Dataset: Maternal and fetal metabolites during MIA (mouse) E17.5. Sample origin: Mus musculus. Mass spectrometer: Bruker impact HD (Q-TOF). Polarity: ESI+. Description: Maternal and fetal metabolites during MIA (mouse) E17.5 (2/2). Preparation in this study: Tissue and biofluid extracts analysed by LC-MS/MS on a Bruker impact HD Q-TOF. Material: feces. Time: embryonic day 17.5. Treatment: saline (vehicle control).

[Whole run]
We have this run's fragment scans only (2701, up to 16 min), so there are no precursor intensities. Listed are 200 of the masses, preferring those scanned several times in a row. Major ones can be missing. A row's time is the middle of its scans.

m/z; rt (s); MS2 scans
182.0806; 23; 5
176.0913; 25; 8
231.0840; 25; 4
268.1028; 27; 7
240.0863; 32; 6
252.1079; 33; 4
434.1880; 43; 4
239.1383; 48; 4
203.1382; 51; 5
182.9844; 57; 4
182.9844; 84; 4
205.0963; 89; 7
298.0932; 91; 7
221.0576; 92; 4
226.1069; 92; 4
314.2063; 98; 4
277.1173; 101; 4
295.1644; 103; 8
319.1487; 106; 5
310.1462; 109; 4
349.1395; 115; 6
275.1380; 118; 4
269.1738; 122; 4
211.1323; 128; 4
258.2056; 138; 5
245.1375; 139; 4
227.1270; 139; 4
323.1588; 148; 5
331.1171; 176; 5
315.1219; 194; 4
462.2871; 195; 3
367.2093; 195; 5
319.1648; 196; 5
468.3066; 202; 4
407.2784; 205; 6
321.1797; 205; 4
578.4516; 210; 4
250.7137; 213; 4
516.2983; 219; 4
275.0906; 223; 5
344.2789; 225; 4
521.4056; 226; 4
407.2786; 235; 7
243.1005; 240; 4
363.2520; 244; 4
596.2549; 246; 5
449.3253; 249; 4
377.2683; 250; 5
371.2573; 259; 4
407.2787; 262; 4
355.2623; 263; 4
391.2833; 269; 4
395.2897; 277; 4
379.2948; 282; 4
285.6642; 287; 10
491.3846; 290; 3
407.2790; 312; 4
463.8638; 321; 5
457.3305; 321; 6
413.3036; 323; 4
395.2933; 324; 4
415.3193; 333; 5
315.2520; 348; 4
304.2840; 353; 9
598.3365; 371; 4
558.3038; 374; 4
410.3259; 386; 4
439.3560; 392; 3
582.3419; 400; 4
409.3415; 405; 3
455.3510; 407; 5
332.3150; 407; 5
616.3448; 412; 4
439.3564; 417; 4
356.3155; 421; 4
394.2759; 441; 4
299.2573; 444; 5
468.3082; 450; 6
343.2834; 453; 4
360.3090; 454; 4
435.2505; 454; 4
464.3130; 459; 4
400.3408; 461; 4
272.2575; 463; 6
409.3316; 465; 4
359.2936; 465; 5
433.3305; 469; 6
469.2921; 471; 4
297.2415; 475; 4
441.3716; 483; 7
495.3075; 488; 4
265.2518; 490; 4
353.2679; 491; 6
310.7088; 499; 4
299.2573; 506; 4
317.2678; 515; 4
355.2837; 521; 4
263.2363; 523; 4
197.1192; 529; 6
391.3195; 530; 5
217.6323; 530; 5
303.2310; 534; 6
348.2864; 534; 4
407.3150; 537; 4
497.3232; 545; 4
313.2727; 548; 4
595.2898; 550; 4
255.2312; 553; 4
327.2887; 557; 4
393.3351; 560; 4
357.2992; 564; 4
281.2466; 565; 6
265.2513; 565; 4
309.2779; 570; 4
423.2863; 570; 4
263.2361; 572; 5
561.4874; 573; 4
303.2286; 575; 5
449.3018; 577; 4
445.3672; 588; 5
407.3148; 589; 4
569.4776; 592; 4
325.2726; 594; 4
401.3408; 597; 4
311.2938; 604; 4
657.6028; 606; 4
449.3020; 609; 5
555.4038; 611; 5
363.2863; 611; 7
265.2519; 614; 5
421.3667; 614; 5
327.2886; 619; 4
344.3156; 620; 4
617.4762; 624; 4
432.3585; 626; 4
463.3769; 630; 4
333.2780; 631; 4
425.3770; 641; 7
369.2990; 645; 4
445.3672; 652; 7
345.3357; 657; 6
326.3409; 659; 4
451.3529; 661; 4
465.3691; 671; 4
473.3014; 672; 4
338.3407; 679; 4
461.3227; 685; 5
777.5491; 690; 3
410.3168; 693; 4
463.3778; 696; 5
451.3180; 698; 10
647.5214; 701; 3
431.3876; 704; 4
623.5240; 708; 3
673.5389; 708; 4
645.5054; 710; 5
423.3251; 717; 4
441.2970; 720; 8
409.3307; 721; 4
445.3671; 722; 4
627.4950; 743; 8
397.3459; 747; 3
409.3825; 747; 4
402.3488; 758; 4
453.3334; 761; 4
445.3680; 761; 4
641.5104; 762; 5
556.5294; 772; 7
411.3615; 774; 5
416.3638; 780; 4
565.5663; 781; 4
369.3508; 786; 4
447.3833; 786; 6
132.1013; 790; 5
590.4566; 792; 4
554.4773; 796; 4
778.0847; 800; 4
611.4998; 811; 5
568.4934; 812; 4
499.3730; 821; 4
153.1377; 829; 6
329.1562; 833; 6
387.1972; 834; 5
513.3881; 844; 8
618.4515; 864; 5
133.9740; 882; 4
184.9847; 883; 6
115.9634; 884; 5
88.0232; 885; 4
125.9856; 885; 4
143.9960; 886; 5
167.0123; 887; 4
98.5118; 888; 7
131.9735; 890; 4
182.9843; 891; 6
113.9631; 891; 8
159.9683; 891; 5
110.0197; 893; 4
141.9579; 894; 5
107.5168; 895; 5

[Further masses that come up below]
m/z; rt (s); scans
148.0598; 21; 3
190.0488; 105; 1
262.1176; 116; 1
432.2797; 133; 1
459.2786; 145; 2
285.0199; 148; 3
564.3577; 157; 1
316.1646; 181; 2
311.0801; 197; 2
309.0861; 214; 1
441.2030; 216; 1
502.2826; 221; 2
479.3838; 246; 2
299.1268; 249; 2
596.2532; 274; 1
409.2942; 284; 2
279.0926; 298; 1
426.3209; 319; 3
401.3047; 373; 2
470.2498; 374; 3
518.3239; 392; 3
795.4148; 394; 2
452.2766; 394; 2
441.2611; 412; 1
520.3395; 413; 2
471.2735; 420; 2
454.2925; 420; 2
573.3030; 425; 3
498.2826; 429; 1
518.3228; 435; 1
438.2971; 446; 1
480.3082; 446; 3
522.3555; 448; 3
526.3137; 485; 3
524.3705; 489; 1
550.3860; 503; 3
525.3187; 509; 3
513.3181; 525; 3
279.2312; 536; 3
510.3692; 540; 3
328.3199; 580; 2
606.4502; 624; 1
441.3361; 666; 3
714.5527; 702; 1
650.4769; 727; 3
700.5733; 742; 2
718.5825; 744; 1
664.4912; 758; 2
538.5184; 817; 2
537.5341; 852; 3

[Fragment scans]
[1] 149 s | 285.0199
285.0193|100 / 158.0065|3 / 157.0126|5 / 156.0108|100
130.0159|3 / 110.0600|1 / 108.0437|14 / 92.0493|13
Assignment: [M+H]+ of Sulfachloropyridazine (C10H9ClN4O2S); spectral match. Nc1ccc(S(=O)(=O)Nc2ccc(Cl)nn2)cc1 The spectrum does not separate it from Sulfaclozine (Nc1ccc(S(=O)(=O)Nc2cncc(Cl)n2)cc1). Class: Benzenoids / Benzene and substituted derivatives.
Fragment ions:
285.0193 precursor
156.0108 C6H6NO2S+
130.0159 C4H5ClN3+
110.0600 C6H8NO+
108.0437 C6H6NO+
92.0493 C6H6N+

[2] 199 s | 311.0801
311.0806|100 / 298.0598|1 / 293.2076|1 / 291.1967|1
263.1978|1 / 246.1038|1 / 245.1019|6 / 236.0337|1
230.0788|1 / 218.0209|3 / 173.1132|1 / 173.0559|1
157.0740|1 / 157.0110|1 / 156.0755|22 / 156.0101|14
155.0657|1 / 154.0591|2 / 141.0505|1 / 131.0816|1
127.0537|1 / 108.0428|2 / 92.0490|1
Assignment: Putatively Sulfadimethoxine (C12H14N4O4S, [M+H]+): COc1cc(NS(=O)(=O)c2ccc(N)cc2)nc(OC)n1 Ambiguous: Sulfadoxine (COc1ncnc(NS(=O)(=O)c2ccc(N)cc2)c1OC) fits too. (Benzene and substituted derivatives).
Fragment ions:
311.0806 precursor
245.1019 C12H13N4O2+ loss of H2O2S
218.0209 C6H8N3O4S+ loss of C6H7N
173.0559 C6H9N2O4+
156.0755 C6H10N3O2+
156.0101 C6H6NO2S+
127.0537 C10H7+
92.0490 C6H6N+

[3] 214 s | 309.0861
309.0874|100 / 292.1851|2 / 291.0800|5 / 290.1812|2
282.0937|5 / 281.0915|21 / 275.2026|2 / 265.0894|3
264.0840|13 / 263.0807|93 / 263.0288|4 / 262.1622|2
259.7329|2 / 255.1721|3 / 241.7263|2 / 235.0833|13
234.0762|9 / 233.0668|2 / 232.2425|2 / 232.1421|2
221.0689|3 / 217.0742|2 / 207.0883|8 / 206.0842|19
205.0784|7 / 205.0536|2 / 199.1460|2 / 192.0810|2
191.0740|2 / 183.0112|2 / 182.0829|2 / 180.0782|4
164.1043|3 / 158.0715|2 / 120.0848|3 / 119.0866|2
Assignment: [M+H]+ of C17H12N2O4; best candidate, uncertain: Flazin, O=C(O)c1cc2c([nH]c3ccccc32)c(-c2ccc(CO)o2)n1. Likely class: Harmala alkaloids.
Fragment ions:
309.0874 precursor
281.0915 C16H13N2O3+ loss of CO
263.0807 C16H11N2O2+ loss of CH2O2
206.0842 C14H10N2+•
Ranked candidates for C17H12N2O4 [M+H]+:
Flazin, O=C(O)c1cc2c([nH]c3ccccc32)c(-c2ccc(CO)o2)n1 0.50
none of these 0.50

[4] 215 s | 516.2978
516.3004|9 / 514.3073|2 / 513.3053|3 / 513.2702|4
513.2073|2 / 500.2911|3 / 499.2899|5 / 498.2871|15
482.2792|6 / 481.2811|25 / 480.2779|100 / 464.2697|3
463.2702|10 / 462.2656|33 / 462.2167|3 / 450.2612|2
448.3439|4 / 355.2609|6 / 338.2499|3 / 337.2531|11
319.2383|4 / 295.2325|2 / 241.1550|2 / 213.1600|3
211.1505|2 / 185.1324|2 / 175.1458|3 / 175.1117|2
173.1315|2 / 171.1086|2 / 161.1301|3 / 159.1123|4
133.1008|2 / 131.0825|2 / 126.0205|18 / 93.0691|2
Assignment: Neutral formula C26H45NO7S ([M+H]+); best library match taurohyocholic acid, SMILES CC(CCC(=O)NCCS(=O)(=O)O)C1CCC2C3C(O)C(O)C4CC(O)CCC4(C)C3CCC12C. Belongs to Lipids and lipid-like molecules / Steroids and steroid derivatives.
Fragment ions:
516.3004 precursor
498.2871 C26H44NO6S+ loss of H2O
480.2779 C26H42NO5S+ loss of 2 H2O
462.2656 C26H40NO4S+ loss of 3 H2O
355.2609 C24H35O2+
319.2383 C24H31+
126.0205 C2H8NO3S+

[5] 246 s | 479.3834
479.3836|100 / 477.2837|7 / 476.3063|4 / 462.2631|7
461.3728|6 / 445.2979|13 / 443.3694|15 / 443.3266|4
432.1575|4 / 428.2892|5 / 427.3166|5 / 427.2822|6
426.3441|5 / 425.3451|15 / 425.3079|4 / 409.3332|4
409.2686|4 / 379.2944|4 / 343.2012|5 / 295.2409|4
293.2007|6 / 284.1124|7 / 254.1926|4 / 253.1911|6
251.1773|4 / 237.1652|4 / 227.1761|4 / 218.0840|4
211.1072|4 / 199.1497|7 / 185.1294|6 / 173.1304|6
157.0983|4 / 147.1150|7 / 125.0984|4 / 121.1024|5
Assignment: Likely Putrescine-CA, CC(CCC(=O)NCCCCN)C1CCC2C3C(O)CC4CC(O)CCC4(C)C3CC(O)C12C or a close isomer (C28H50N2O4, [M+H]+).

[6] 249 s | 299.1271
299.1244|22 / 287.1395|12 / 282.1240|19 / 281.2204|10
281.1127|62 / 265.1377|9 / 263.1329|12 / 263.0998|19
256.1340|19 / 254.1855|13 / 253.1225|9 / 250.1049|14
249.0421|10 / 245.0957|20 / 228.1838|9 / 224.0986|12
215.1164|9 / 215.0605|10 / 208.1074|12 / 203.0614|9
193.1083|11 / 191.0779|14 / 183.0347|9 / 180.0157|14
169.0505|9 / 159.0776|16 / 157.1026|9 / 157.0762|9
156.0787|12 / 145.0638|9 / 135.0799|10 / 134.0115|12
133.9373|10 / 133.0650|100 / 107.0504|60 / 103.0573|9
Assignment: Tentatively Enterolactone, O=C1OCC(Cc2cccc(O)c2)C1Cc1cccc(O)c1 or a related isomer (C18H18O4, [M+H]+).

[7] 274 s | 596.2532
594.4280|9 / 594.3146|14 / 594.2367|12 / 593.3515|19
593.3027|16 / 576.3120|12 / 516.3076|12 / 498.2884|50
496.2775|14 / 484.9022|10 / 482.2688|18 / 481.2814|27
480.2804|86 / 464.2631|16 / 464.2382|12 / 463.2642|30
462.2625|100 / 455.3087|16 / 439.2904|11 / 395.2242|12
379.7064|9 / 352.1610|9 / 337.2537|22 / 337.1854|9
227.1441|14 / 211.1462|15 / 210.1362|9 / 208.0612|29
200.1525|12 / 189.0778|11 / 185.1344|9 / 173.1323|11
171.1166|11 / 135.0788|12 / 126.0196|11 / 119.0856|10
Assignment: Tentatively 3-Sulfocholyltaurine, CC(CCC(=O)NCCS(=O)(=O)O)C1CCC2C3C(O)CC4CC(OS(=O)(=O)O)CCC4(C)C3CC(O)C12C or a related isomer (C26H45NO10S2, [M+H]+). Likely class: Steroids and steroid derivatives.
Fragment ions:
498.2884 C26H44NO6S+ loss of H2O4S
464.2382 C25H36O8+•
337.2537 C21H37OS+
227.1441 C13H23OS+
211.1462 C16H19+
189.0778 C11H11NO2+•
185.1344 C11H21S+
173.1323 C13H17+
171.1166 C13H15+
135.0788 C9H11O+
119.0856 C9H11+
Ranked candidates for C26H45NO10S2 [M+H]+:
3-Sulfocholyltaurine, CC(CCC(=O)NCCS(=O)(=O)O)C1CCC2C3C(O)CC4CC(OS(=O)(=O)O)CCC4(C)C3CC(O)C12C 0.19
CC(CCC(=O)NCCS(=O)(=O)O)C1CCC2C3C(OS(=O)(=O)O)CC4CC(O)CCC4(C)C3CC(O)C12C 0.09
none of these 0.72

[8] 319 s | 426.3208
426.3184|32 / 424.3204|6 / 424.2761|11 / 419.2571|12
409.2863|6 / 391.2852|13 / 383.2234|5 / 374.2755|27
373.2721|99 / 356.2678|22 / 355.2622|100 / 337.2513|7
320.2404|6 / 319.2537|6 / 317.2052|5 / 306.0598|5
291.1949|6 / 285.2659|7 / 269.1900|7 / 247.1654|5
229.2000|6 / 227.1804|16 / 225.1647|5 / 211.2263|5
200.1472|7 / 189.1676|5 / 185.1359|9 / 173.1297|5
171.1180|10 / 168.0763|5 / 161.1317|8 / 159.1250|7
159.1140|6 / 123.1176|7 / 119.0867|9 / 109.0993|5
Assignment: Likely cholic acid, CC(CCC(=O)O)C1CCC2C3C(O)CC4CC(O)CCC4(C)C3CC(O)C12C or a close isomer (C24H40O5, [M+NH4]+). Likely class: Steroids and steroid derivatives.
Fragment ions:
426.3184 precursor
391.2852 C24H39O4+ loss of H2O + NH3
373.2721 C24H37O3+ loss of 2 H2O + NH3
355.2622 C24H35O2+
337.2513 C24H33O+
320.2404 C16H34NO5+
161.1317 C12H17+
Ranked candidates for C24H40O5 [M+NH4]+:
cholic acid, CC(CCC(=O)O)C1CCC2C3C(O)CC4CC(O)CCC4(C)C3CC(O)C12C 0.34
Muricholic acid, CC(CCC(=O)O)C1CCC2C3C(O)C(O)C4CC(O)CCC4(C)C3CCC12C 0.16
1,3,12-Trihydroxycholan-24-oic acid, CC(CCC(=O)O)C1CCC2C3CCC4CC(O)CC(O)C4(C)C3CC(O)C12C 0.05
avicholic acid, CC(CCC(=O)O)C1C(O)CC2C3C(O)CC4CC(O)CCC4(C)C3CCC21C 0.04
6a,12a-Dihydroxylithocholic acid, CC(CCC(=O)O)C1CCC2C3CC(O)C4CC(O)CCC4(C)C3CC(O)C12C 0.04
none of these 0.37

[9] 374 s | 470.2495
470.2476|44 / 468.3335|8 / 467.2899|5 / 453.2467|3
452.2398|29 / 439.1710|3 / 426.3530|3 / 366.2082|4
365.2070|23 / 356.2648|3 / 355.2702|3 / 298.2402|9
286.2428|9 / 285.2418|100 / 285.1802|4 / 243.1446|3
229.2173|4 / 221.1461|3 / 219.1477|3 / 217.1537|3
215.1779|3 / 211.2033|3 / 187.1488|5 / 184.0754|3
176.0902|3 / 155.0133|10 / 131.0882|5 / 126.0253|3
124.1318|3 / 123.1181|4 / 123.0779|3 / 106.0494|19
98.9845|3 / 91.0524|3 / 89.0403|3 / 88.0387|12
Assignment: Tentatively the lipid LPS 14:0 (C20H40NO9P, [M+H]+).
Fragment ions:
470.2476 precursor
452.2398 C20H39NO8P+ loss of H2O
365.2070 C17H34O6P+
285.2418 C17H33O3+
106.0494 C3H8NO3+
88.0387 C3H6NO2+

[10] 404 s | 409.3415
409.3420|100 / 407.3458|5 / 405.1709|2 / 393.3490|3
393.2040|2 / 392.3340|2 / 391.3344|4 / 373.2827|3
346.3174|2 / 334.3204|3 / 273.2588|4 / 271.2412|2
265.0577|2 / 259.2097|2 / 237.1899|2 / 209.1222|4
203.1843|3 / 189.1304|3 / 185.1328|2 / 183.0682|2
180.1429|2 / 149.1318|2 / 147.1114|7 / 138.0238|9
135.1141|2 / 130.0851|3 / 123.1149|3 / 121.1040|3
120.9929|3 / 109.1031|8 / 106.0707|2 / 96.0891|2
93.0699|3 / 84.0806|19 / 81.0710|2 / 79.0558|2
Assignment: Likely the lipid FA 18:2 amide of lysine (C24H44N2O3, [M+H]+).

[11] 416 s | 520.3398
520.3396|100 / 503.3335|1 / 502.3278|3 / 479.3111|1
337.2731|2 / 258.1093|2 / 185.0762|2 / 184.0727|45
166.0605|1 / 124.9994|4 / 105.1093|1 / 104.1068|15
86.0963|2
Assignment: [M+H]+ of LPC 18:2, C26H50NO7P (rule-based lipid annotation).
Fragment ions:
520.3396 precursor
502.3278 C26H49NO6P+ loss of H2O
337.2731 C21H37O3+
184.0727 C5H15NO4P+
124.9994 C2H6O4P+
104.1068 C5H14NO+

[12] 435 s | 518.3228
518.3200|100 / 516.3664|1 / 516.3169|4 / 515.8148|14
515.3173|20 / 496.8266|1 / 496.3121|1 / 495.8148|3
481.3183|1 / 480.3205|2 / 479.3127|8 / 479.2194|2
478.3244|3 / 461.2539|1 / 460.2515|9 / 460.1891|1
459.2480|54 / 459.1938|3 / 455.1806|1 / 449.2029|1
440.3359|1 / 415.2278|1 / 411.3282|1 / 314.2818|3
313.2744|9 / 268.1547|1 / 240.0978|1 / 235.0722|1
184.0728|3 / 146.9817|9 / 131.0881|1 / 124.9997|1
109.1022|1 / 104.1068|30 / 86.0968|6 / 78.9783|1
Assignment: Likely the lipid LPC 16:0 (C24H50NO7P, [M+Na]+).
Fragment ions:
518.3200 precursor
479.3127 C24H48O7P+ loss of H2NNa
459.2480 C21H41NaO7P+ loss of C3H9N
146.9817 C2H5NaO4P+
104.1068 C5H14NO+
86.0968 C5H12N+

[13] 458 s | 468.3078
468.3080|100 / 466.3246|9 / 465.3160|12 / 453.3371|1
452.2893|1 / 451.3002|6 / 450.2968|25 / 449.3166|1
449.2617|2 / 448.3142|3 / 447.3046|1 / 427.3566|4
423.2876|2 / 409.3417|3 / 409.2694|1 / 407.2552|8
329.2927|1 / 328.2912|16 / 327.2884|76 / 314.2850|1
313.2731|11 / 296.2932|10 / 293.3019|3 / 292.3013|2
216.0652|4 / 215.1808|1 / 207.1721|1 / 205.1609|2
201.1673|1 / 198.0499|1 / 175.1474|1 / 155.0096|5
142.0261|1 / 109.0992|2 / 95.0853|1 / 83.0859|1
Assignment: Lipid: LPE 17:0 (C22H46NO7P, [M+H]+).
Fragment ions:
468.3080 precursor
450.2968 C22H45NO6P+ loss of H2O
407.2552 C20H40O6P+ loss of C2H7NO
327.2884 C20H39O3+
313.2731 C19H37O3+
296.2932 C19H38NO+
155.0096 C3H8O5P+

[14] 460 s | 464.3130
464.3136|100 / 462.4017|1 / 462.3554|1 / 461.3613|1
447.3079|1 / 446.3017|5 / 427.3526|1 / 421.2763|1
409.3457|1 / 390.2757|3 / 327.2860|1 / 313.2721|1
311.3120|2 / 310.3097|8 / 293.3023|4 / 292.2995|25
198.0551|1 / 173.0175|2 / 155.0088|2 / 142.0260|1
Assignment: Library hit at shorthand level: LPE O-18:2 | C23H46NO6P | [M+H]+. Compound class: ether lysophosphatidylethanolamine.
Fragment ions:
464.3136 precursor
446.3017 C23H45NO5P+ loss of H2O
390.2757 C20H41NO4P+ loss of C3H6O2
310.3097 C20H40NO+
292.2995 C20H38N+
155.0088 C3H8O5P+

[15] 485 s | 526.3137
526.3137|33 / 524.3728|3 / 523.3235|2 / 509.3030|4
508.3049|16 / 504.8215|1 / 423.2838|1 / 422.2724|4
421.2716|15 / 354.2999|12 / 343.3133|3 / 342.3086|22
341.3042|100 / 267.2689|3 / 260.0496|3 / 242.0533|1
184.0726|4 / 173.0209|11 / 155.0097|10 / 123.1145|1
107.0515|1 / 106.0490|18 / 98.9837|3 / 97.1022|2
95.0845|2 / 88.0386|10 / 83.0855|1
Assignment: C24H48NO9P, [M+H]+: LPS 18:0 or an isomer (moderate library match). Class: lysophosphatidylserine.
Fragment ions:
526.3137 precursor
421.2716 C21H42O6P+
354.2999 C21H40NO3+
341.3042 C21H41O3+
267.2689 C18H35O+
184.0726 C5H15NO4P+
173.0209 C3H10O6P+
155.0097 C3H8O5P+
106.0490 C3H8NO3+
98.9837 H4O4P+
95.0845 C7H11+

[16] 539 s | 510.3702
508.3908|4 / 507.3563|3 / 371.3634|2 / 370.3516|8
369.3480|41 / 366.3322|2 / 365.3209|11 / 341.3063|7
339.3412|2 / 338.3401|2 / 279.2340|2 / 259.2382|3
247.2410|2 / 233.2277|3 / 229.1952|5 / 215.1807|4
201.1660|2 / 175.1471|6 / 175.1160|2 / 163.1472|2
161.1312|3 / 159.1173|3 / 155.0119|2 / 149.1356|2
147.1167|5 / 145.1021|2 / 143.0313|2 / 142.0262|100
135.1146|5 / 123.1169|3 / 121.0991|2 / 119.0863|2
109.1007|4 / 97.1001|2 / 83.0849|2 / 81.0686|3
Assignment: [M+H]+ of C29H52NO4P; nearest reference CC(C)CCCC(C)C1CCC2C3CC=C4CC(OP(=O)(O)OCCN)CCC4(C)C3CCC12C, or a close isomer.
Fragment ions:
369.3480 C27H45+
247.2410 C18H31+
229.1952 C17H25+
175.1471 C13H19+
163.1472 C12H19+
161.1312 C12H17+
147.1167 C11H15+
142.0262 C2H9NO4P+
123.1169 C9H15+
109.1007 C8H13+
97.1001 C7H13+
83.0849 C6H11+
81.0686 C6H9+

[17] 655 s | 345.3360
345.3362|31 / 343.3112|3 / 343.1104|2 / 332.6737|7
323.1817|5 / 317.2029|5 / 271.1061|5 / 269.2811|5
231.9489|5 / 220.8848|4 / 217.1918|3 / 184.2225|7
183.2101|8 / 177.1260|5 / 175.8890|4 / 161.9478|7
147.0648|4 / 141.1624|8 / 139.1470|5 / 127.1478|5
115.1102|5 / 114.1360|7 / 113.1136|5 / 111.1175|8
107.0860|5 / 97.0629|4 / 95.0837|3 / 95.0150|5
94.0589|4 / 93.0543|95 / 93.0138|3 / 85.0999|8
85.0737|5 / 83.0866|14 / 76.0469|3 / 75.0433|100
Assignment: [M+H]+ of MG O-18:0, C21H44O3.
Fragment ions:
345.3362 precursor
269.2811 C18H37O+ loss of C3H8O2
183.2101 C13H27+
141.1624 C10H21+
139.1470 C10H19+
127.1478 C9H19+
115.1102 C7H15O+
111.1175 C8H15+
107.0860 C8H11+
93.0543 C3H9O3+
85.0999 C6H13+
75.0433 C3H7O2+

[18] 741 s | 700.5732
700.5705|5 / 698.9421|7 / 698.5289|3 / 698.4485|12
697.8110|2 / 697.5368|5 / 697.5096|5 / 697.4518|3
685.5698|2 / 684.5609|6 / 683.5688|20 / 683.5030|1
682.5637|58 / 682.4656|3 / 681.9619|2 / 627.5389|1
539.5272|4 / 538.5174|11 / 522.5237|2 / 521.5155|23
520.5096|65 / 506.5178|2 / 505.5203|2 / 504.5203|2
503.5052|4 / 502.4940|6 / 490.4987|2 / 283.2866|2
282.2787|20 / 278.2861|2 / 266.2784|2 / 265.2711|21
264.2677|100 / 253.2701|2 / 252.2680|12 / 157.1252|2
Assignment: hexosylceramide; HexCer 18:1;O2/16:0; C40H77NO8; [M+H]+.
Fragment ions:
700.5705 precursor
538.5174 C34H68NO3+
520.5096 C34H66NO2+
502.4940 C34H64NO+
282.2787 C18H36NO+
264.2677 C18H34N+
252.2680 C17H34N+

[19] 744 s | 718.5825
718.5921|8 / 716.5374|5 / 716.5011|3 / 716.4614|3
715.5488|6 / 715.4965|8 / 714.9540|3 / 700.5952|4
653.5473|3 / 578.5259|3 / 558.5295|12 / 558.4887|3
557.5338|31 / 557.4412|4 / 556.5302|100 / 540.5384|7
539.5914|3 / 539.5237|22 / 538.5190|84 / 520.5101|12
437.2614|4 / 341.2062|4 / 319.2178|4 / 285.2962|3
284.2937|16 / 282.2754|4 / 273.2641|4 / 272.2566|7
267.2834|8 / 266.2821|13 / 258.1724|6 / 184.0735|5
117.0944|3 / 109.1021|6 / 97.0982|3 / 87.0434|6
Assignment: Tentatively the lipid HexCer 34:0;O3 (C40H79NO9, [M+H]+).
Fragment ions:
556.5302 C34H70NO4+
538.5190 C34H68NO3+
520.5101 C34H66NO2+
284.2937 C18H38NO+
272.2566 C16H34NO2+
266.2821 C18H36N+
87.0434 C4H7O2+

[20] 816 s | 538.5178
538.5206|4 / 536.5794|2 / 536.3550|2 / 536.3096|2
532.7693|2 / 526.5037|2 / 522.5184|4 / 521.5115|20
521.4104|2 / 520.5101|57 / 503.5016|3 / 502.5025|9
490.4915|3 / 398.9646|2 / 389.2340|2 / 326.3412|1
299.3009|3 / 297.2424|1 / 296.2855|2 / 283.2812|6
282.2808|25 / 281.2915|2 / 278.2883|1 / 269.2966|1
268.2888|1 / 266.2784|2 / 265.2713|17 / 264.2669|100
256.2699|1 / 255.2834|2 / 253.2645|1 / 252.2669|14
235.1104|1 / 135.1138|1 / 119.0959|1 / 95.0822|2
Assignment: C34H67NO3, seen as [M+H]+: Cer 18:1;O2/16:0. Class: ceramide.
Fragment ions:
538.5206 precursor
520.5101 C34H66NO2+ loss of H2O
264.2669 C18H34N+
252.2669 C17H34N+

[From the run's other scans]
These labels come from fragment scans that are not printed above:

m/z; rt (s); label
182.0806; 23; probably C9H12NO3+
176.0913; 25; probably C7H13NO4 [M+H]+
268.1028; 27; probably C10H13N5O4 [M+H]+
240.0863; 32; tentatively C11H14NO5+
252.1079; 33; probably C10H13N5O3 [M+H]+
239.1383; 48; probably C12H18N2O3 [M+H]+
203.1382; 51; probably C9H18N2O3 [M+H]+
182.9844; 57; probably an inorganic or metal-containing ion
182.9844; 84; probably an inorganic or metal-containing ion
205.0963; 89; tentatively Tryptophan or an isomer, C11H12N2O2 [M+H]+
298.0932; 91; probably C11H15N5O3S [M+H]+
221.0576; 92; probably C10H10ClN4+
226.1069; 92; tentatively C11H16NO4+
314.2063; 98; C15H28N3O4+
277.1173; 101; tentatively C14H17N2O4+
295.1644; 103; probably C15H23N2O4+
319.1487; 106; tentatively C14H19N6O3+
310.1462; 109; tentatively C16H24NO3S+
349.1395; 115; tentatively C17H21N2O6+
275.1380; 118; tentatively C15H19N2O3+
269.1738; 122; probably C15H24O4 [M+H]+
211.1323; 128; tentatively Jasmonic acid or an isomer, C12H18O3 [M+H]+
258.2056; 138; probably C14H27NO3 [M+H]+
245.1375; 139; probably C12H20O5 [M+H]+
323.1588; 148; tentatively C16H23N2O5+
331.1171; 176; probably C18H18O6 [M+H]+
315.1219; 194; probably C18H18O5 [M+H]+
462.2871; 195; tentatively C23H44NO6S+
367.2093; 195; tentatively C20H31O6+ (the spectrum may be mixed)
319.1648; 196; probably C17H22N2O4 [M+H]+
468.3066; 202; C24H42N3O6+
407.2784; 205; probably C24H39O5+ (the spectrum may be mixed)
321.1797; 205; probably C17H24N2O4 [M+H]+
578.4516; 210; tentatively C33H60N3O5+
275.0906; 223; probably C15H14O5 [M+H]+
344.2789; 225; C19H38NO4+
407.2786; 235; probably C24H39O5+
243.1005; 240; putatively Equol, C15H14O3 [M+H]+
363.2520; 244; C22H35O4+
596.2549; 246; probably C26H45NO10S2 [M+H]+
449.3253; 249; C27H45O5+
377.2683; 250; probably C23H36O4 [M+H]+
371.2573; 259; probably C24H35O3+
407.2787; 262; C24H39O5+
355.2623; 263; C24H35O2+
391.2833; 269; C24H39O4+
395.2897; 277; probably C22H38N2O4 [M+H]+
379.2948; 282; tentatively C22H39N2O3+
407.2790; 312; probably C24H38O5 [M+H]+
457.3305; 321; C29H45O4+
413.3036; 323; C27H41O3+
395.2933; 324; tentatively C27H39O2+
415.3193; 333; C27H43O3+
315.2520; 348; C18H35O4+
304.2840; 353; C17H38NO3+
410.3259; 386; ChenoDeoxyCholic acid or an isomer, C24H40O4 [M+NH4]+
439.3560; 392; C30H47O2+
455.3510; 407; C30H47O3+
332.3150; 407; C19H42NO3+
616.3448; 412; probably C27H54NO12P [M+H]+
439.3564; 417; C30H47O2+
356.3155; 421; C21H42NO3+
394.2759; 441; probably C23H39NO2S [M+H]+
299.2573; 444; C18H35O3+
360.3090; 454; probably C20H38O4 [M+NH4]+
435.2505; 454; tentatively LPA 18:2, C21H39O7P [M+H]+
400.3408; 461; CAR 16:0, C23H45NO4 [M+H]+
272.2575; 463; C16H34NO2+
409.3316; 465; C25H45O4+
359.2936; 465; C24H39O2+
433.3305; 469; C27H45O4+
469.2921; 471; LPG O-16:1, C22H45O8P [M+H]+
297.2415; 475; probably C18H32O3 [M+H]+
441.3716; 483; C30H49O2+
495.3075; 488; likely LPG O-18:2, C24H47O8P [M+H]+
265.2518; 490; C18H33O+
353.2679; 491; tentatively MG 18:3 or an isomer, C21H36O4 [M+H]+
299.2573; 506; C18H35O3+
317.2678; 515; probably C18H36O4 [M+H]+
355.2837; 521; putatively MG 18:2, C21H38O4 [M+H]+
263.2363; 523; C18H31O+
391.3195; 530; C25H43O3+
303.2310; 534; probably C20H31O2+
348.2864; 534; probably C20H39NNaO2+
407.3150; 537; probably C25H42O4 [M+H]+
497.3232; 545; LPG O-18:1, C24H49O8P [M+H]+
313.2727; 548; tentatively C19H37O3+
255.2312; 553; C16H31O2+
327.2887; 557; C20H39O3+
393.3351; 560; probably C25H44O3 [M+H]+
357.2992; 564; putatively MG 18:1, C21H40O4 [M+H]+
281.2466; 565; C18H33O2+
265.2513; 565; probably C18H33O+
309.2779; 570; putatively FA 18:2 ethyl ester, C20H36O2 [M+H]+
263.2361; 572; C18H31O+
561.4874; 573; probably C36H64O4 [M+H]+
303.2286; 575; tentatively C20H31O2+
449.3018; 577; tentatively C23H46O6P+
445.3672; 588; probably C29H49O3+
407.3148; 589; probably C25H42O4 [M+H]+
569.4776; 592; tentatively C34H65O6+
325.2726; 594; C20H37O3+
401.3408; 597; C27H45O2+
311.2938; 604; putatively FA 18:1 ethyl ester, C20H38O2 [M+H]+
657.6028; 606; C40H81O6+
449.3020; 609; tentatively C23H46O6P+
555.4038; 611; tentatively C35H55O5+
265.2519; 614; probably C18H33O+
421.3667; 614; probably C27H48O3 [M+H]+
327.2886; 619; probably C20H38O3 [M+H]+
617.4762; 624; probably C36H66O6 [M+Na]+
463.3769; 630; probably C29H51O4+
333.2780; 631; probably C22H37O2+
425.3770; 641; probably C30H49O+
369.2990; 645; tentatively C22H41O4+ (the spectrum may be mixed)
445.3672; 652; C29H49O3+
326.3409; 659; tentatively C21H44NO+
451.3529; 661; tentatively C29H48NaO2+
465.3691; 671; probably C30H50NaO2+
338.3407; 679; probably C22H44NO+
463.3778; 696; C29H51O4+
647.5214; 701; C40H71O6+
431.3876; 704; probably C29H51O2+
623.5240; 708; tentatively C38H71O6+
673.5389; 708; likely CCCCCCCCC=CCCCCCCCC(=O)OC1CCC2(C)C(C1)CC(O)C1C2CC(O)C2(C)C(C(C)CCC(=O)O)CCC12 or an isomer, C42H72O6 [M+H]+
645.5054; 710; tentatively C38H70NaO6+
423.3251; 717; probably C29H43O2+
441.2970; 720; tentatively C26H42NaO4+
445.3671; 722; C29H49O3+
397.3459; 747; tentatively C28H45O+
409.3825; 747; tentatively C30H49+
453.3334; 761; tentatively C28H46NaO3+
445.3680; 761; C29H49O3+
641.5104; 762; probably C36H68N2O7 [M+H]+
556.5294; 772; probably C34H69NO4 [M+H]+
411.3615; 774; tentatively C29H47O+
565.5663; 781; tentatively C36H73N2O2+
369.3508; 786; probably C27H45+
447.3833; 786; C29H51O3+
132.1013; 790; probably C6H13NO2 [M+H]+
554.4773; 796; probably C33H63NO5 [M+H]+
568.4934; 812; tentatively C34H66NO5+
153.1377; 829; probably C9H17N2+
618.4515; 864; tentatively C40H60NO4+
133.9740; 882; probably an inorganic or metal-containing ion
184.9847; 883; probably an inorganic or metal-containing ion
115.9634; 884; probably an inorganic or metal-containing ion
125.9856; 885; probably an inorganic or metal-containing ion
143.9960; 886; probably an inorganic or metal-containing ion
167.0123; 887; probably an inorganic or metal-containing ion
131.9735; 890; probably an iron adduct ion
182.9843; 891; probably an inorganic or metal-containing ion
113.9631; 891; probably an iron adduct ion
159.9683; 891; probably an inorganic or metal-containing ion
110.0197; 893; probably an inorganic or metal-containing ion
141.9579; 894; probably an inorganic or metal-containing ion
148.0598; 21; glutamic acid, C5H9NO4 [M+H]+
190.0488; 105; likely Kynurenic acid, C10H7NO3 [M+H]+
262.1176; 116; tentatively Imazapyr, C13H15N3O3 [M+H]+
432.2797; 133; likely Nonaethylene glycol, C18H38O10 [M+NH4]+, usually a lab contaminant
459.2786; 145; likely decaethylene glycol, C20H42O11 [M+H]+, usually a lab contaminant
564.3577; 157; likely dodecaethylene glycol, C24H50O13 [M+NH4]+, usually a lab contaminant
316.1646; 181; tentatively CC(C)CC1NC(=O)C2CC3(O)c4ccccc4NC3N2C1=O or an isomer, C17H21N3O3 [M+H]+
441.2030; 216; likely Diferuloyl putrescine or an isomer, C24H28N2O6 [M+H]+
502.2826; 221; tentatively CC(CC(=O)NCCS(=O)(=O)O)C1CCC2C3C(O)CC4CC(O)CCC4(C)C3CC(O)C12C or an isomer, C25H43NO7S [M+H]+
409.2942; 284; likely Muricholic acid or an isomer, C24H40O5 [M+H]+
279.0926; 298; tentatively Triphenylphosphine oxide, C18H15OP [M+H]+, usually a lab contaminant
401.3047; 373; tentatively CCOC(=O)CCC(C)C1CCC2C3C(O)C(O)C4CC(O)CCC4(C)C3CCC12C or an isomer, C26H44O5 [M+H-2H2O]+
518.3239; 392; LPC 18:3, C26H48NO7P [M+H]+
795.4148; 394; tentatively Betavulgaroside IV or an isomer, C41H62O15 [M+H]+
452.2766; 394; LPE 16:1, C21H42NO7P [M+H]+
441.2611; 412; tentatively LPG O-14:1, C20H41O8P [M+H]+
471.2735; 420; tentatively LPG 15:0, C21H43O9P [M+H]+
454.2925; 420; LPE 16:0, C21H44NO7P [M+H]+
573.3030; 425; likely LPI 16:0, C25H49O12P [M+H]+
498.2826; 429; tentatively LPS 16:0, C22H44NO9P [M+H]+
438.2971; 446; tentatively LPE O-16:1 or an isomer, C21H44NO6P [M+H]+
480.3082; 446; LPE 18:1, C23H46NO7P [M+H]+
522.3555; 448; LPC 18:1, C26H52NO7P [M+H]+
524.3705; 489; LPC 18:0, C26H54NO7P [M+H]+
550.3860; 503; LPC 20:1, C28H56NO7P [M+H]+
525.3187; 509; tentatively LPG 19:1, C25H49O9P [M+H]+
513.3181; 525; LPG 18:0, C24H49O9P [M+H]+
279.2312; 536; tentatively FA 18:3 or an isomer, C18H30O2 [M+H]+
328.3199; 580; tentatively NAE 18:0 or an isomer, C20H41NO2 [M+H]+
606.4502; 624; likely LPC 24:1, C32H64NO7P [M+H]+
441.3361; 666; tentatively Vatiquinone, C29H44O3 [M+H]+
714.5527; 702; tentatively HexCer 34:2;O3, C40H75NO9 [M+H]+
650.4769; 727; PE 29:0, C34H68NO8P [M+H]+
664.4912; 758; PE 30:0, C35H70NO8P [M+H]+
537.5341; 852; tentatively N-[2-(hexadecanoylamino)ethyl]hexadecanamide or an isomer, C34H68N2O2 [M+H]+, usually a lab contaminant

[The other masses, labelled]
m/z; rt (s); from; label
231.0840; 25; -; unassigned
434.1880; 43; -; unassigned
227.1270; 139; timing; probably [M+H-H2O]+ of the molecule that gives 245.1375 (C12H20O5)
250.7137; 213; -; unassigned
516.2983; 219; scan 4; putatively taurohyocholic acid, C26H45NO7S [M+H]+
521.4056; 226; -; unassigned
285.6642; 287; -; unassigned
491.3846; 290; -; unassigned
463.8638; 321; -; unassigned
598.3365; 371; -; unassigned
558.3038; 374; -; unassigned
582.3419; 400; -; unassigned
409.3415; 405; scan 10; likely FA 18:2 amide of lysine, C24H44N2O3 [M+H]+
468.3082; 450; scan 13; LPE 17:0, C22H46NO7P [M+H]+
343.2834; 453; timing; probably [M+H]+ of the molecule that gives 360.3090 (C20H38O4)
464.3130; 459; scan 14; putatively LPE O-18:2, C23H46NO6P [M+H]+
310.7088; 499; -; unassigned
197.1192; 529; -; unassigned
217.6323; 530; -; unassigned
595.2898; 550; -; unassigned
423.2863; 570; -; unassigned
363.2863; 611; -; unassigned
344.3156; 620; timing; probably [M+NH4]+ of the molecule that gives 327.2886 (C20H38O3)
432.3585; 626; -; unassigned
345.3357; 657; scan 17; MG O-18:0, C21H44O3 [M+H]+
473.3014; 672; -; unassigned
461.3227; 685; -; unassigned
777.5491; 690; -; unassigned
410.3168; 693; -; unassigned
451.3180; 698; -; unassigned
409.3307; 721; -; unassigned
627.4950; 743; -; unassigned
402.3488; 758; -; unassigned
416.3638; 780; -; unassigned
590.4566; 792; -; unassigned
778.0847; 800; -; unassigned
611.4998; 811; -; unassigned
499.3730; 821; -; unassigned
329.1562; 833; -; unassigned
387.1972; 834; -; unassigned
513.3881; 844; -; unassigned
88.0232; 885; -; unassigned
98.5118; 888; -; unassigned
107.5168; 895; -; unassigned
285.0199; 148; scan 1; putatively Sulfachloropyridazine or an isomer, C10H9ClN4O2S [M+H]+, often an added standard
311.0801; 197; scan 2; putatively Sulfadimethoxine or an isomer, C12H14N4O4S [M+H]+, often an added standard
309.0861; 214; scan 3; tentatively Flazin, C17H12N2O4 [M+H]+
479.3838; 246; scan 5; likely Putrescine-CA or an isomer, C28H50N2O4 [M+H]+
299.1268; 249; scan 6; tentatively Enterolactone or an isomer, C18H18O4 [M+H]+
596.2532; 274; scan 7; tentatively 3-Sulfocholyltaurine or an isomer, C26H45NO10S2 [M+H]+
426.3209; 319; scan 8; likely cholic acid or an isomer, C24H40O5 [M+NH4]+
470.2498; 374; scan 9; tentatively LPS 14:0, C20H40NO9P [M+H]+
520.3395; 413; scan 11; LPC 18:2, C26H50NO7P [M+H]+
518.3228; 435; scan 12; likely LPC 16:0, C24H50NO7P [M+Na]+
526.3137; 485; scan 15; tentatively LPS 18:0 or an isomer, C24H48NO9P [M+H]+
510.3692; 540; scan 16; tentatively CC(C)CCCC(C)C1CCC2C3CC=C4CC(OP(=O)(O)OCCN)CCC4(C)C3CCC12C or an isomer, C29H52NO4P [M+H]+
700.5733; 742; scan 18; HexCer 18:1;O2/16:0, C40H77NO8 [M+H]+
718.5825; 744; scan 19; tentatively HexCer 34:0;O3, C40H79NO9 [M+H]+
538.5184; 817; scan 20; putatively Cer 18:1;O2/16:0, C34H67NO3 [M+H]+

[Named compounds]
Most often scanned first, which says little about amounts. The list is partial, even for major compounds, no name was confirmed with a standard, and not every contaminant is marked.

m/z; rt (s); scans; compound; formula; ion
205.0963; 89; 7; tentatively Tryptophan or an isomer; C11H12N2O2; [M+H]+
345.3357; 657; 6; MG O-18:0; C21H44O3; [M+H]+
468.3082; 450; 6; LPE 17:0; C22H46NO7P; [M+H]+
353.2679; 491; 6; tentatively MG 18:3 or an isomer; C21H36O4; [M+H]+
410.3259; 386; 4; ChenoDeoxyCholic acid or an isomer; C24H40O4; [M+NH4]+
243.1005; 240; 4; putatively Equol; C15H14O3; [M+H]+
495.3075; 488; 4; likely LPG O-18:2; C24H47O8P; [M+H]+
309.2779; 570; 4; putatively FA 18:2 ethyl ester; C20H36O2; [M+H]+
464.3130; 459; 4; putatively LPE O-18:2; C23H46NO6P; [M+H]+
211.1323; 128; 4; tentatively Jasmonic acid or an isomer; C12H18O3; [M+H]+
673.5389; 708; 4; likely CCCCCCCCC=CCCCCCCCC(=O)OC1CCC2(C)C(C1)CC(O)C1C2CC(O)C2(C)C(C(C)CCC(=O)O)CCC12 or an isomer; C42H72O6; [M+H]+
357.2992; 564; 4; putatively MG 18:1; C21H40O4; [M+H]+
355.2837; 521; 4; putatively MG 18:2; C21H38O4; [M+H]+
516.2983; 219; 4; putatively taurohyocholic acid; C26H45NO7S; [M+H]+
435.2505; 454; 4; tentatively LPA 18:2; C21H39O7P; [M+H]+
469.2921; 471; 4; LPG O-16:1; C22H45O8P; [M+H]+
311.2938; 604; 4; putatively FA 18:1 ethyl ester; C20H38O2; [M+H]+
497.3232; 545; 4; LPG O-18:1; C24H49O8P; [M+H]+
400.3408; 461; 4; CAR 16:0; C23H45NO4; [M+H]+
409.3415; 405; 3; likely FA 18:2 amide of lysine; C24H44N2O3; [M+H]+
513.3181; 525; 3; LPG 18:0; C24H49O9P; [M+H]+
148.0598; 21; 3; glutamic acid; C5H9NO4; [M+H]+
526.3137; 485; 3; tentatively LPS 18:0 or an isomer; C24H48NO9P; [M+H]+
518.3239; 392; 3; LPC 18:3; C26H48NO7P; [M+H]+
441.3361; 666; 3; tentatively Vatiquinone; C29H44O3; [M+H]+
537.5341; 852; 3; tentatively N-[2-(hexadecanoylamino)ethyl]hexadecanamide or an isomer, usually a lab contaminant; C34H68N2O2; [M+H]+
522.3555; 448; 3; LPC 18:1; C26H52NO7P; [M+H]+
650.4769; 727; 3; PE 29:0; C34H68NO8P; [M+H]+
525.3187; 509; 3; tentatively LPG 19:1; C25H49O9P; [M+H]+
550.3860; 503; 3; LPC 20:1; C28H56NO7P; [M+H]+
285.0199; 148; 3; putatively Sulfachloropyridazine or an isomer, often an added standard; C10H9ClN4O2S; [M+H]+
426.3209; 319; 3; likely cholic acid or an isomer; C24H40O5; [M+NH4]+
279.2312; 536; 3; tentatively FA 18:3 or an isomer; C18H30O2; [M+H]+
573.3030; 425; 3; likely LPI 16:0; C25H49O12P; [M+H]+
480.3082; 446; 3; LPE 18:1; C23H46NO7P; [M+H]+
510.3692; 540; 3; tentatively CC(C)CCCC(C)C1CCC2C3CC=C4CC(OP(=O)(O)OCCN)CCC4(C)C3CCC12C or an isomer; C29H52NO4P; [M+H]+
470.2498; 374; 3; tentatively LPS 14:0; C20H40NO9P; [M+H]+
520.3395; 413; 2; LPC 18:2; C26H50NO7P; [M+H]+
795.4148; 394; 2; tentatively Betavulgaroside IV or an isomer; C41H62O15; [M+H]+
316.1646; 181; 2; tentatively CC(C)CC1NC(=O)C2CC3(O)c4ccccc4NC3N2C1=O or an isomer; C17H21N3O3; [M+H]+
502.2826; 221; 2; tentatively CC(CC(=O)NCCS(=O)(=O)O)C1CCC2C3C(O)CC4CC(O)CCC4(C)C3CC(O)C12C or an isomer; C25H43NO7S; [M+H]+
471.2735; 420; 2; tentatively LPG 15:0; C21H43O9P; [M+H]+
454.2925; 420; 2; LPE 16:0; C21H44NO7P; [M+H]+
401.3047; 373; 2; tentatively CCOC(=O)CCC(C)C1CCC2C3C(O)C(O)C4CC(O)CCC4(C)C3CCC12C or an isomer; C26H44O5; [M+H-2H2O]+
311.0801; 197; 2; putatively Sulfadimethoxine or an isomer, often an added standard; C12H14N4O4S; [M+H]+
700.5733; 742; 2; HexCer 18:1;O2/16:0; C40H77NO8; [M+H]+
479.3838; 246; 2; likely Putrescine-CA or an isomer; C28H50N2O4; [M+H]+
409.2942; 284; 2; likely Muricholic acid or an isomer; C24H40O5; [M+H]+
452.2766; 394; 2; LPE 16:1; C21H42NO7P; [M+H]+
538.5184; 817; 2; putatively Cer 18:1;O2/16:0; C34H67NO3; [M+H]+
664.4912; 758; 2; PE 30:0; C35H70NO8P; [M+H]+
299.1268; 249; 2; tentatively Enterolactone or an isomer; C18H18O4; [M+H]+
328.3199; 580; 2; tentatively NAE 18:0 or an isomer; C20H41NO2; [M+H]+
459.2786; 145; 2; likely decaethylene glycol, usually a lab contaminant; C20H42O11; [M+H]+
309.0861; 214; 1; tentatively Flazin; C17H12N2O4; [M+H]+
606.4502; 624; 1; likely LPC 24:1; C32H64NO7P; [M+H]+
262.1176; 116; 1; tentatively Imazapyr; C13H15N3O3; [M+H]+
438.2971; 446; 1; tentatively LPE O-16:1 or an isomer; C21H44NO6P; [M+H]+
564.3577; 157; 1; likely dodecaethylene glycol, usually a lab contaminant; C24H50O13; [M+NH4]+
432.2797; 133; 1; likely Nonaethylene glycol, usually a lab contaminant; C18H38O10; [M+NH4]+
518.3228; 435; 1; likely LPC 16:0; C24H50NO7P; [M+Na]+
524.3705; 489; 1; LPC 18:0; C26H54NO7P; [M+H]+
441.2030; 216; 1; likely Diferuloyl putrescine or an isomer; C24H28N2O6; [M+H]+
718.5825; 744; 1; tentatively HexCer 34:0;O3; C40H79NO9; [M+H]+
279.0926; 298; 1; tentatively Triphenylphosphine oxide, usually a lab contaminant; C18H15OP; [M+H]+
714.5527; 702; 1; tentatively HexCer 34:2;O3; C40H75NO9; [M+H]+
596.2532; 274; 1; tentatively 3-Sulfocholyltaurine or an isomer; C26H45NO10S2; [M+H]+
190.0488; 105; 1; likely Kynurenic acid; C10H7NO3; [M+H]+
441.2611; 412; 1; tentatively LPG O-14:1; C20H41O8P; [M+H]+
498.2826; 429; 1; tentatively LPS 16:0; C22H44NO9P; [M+H]+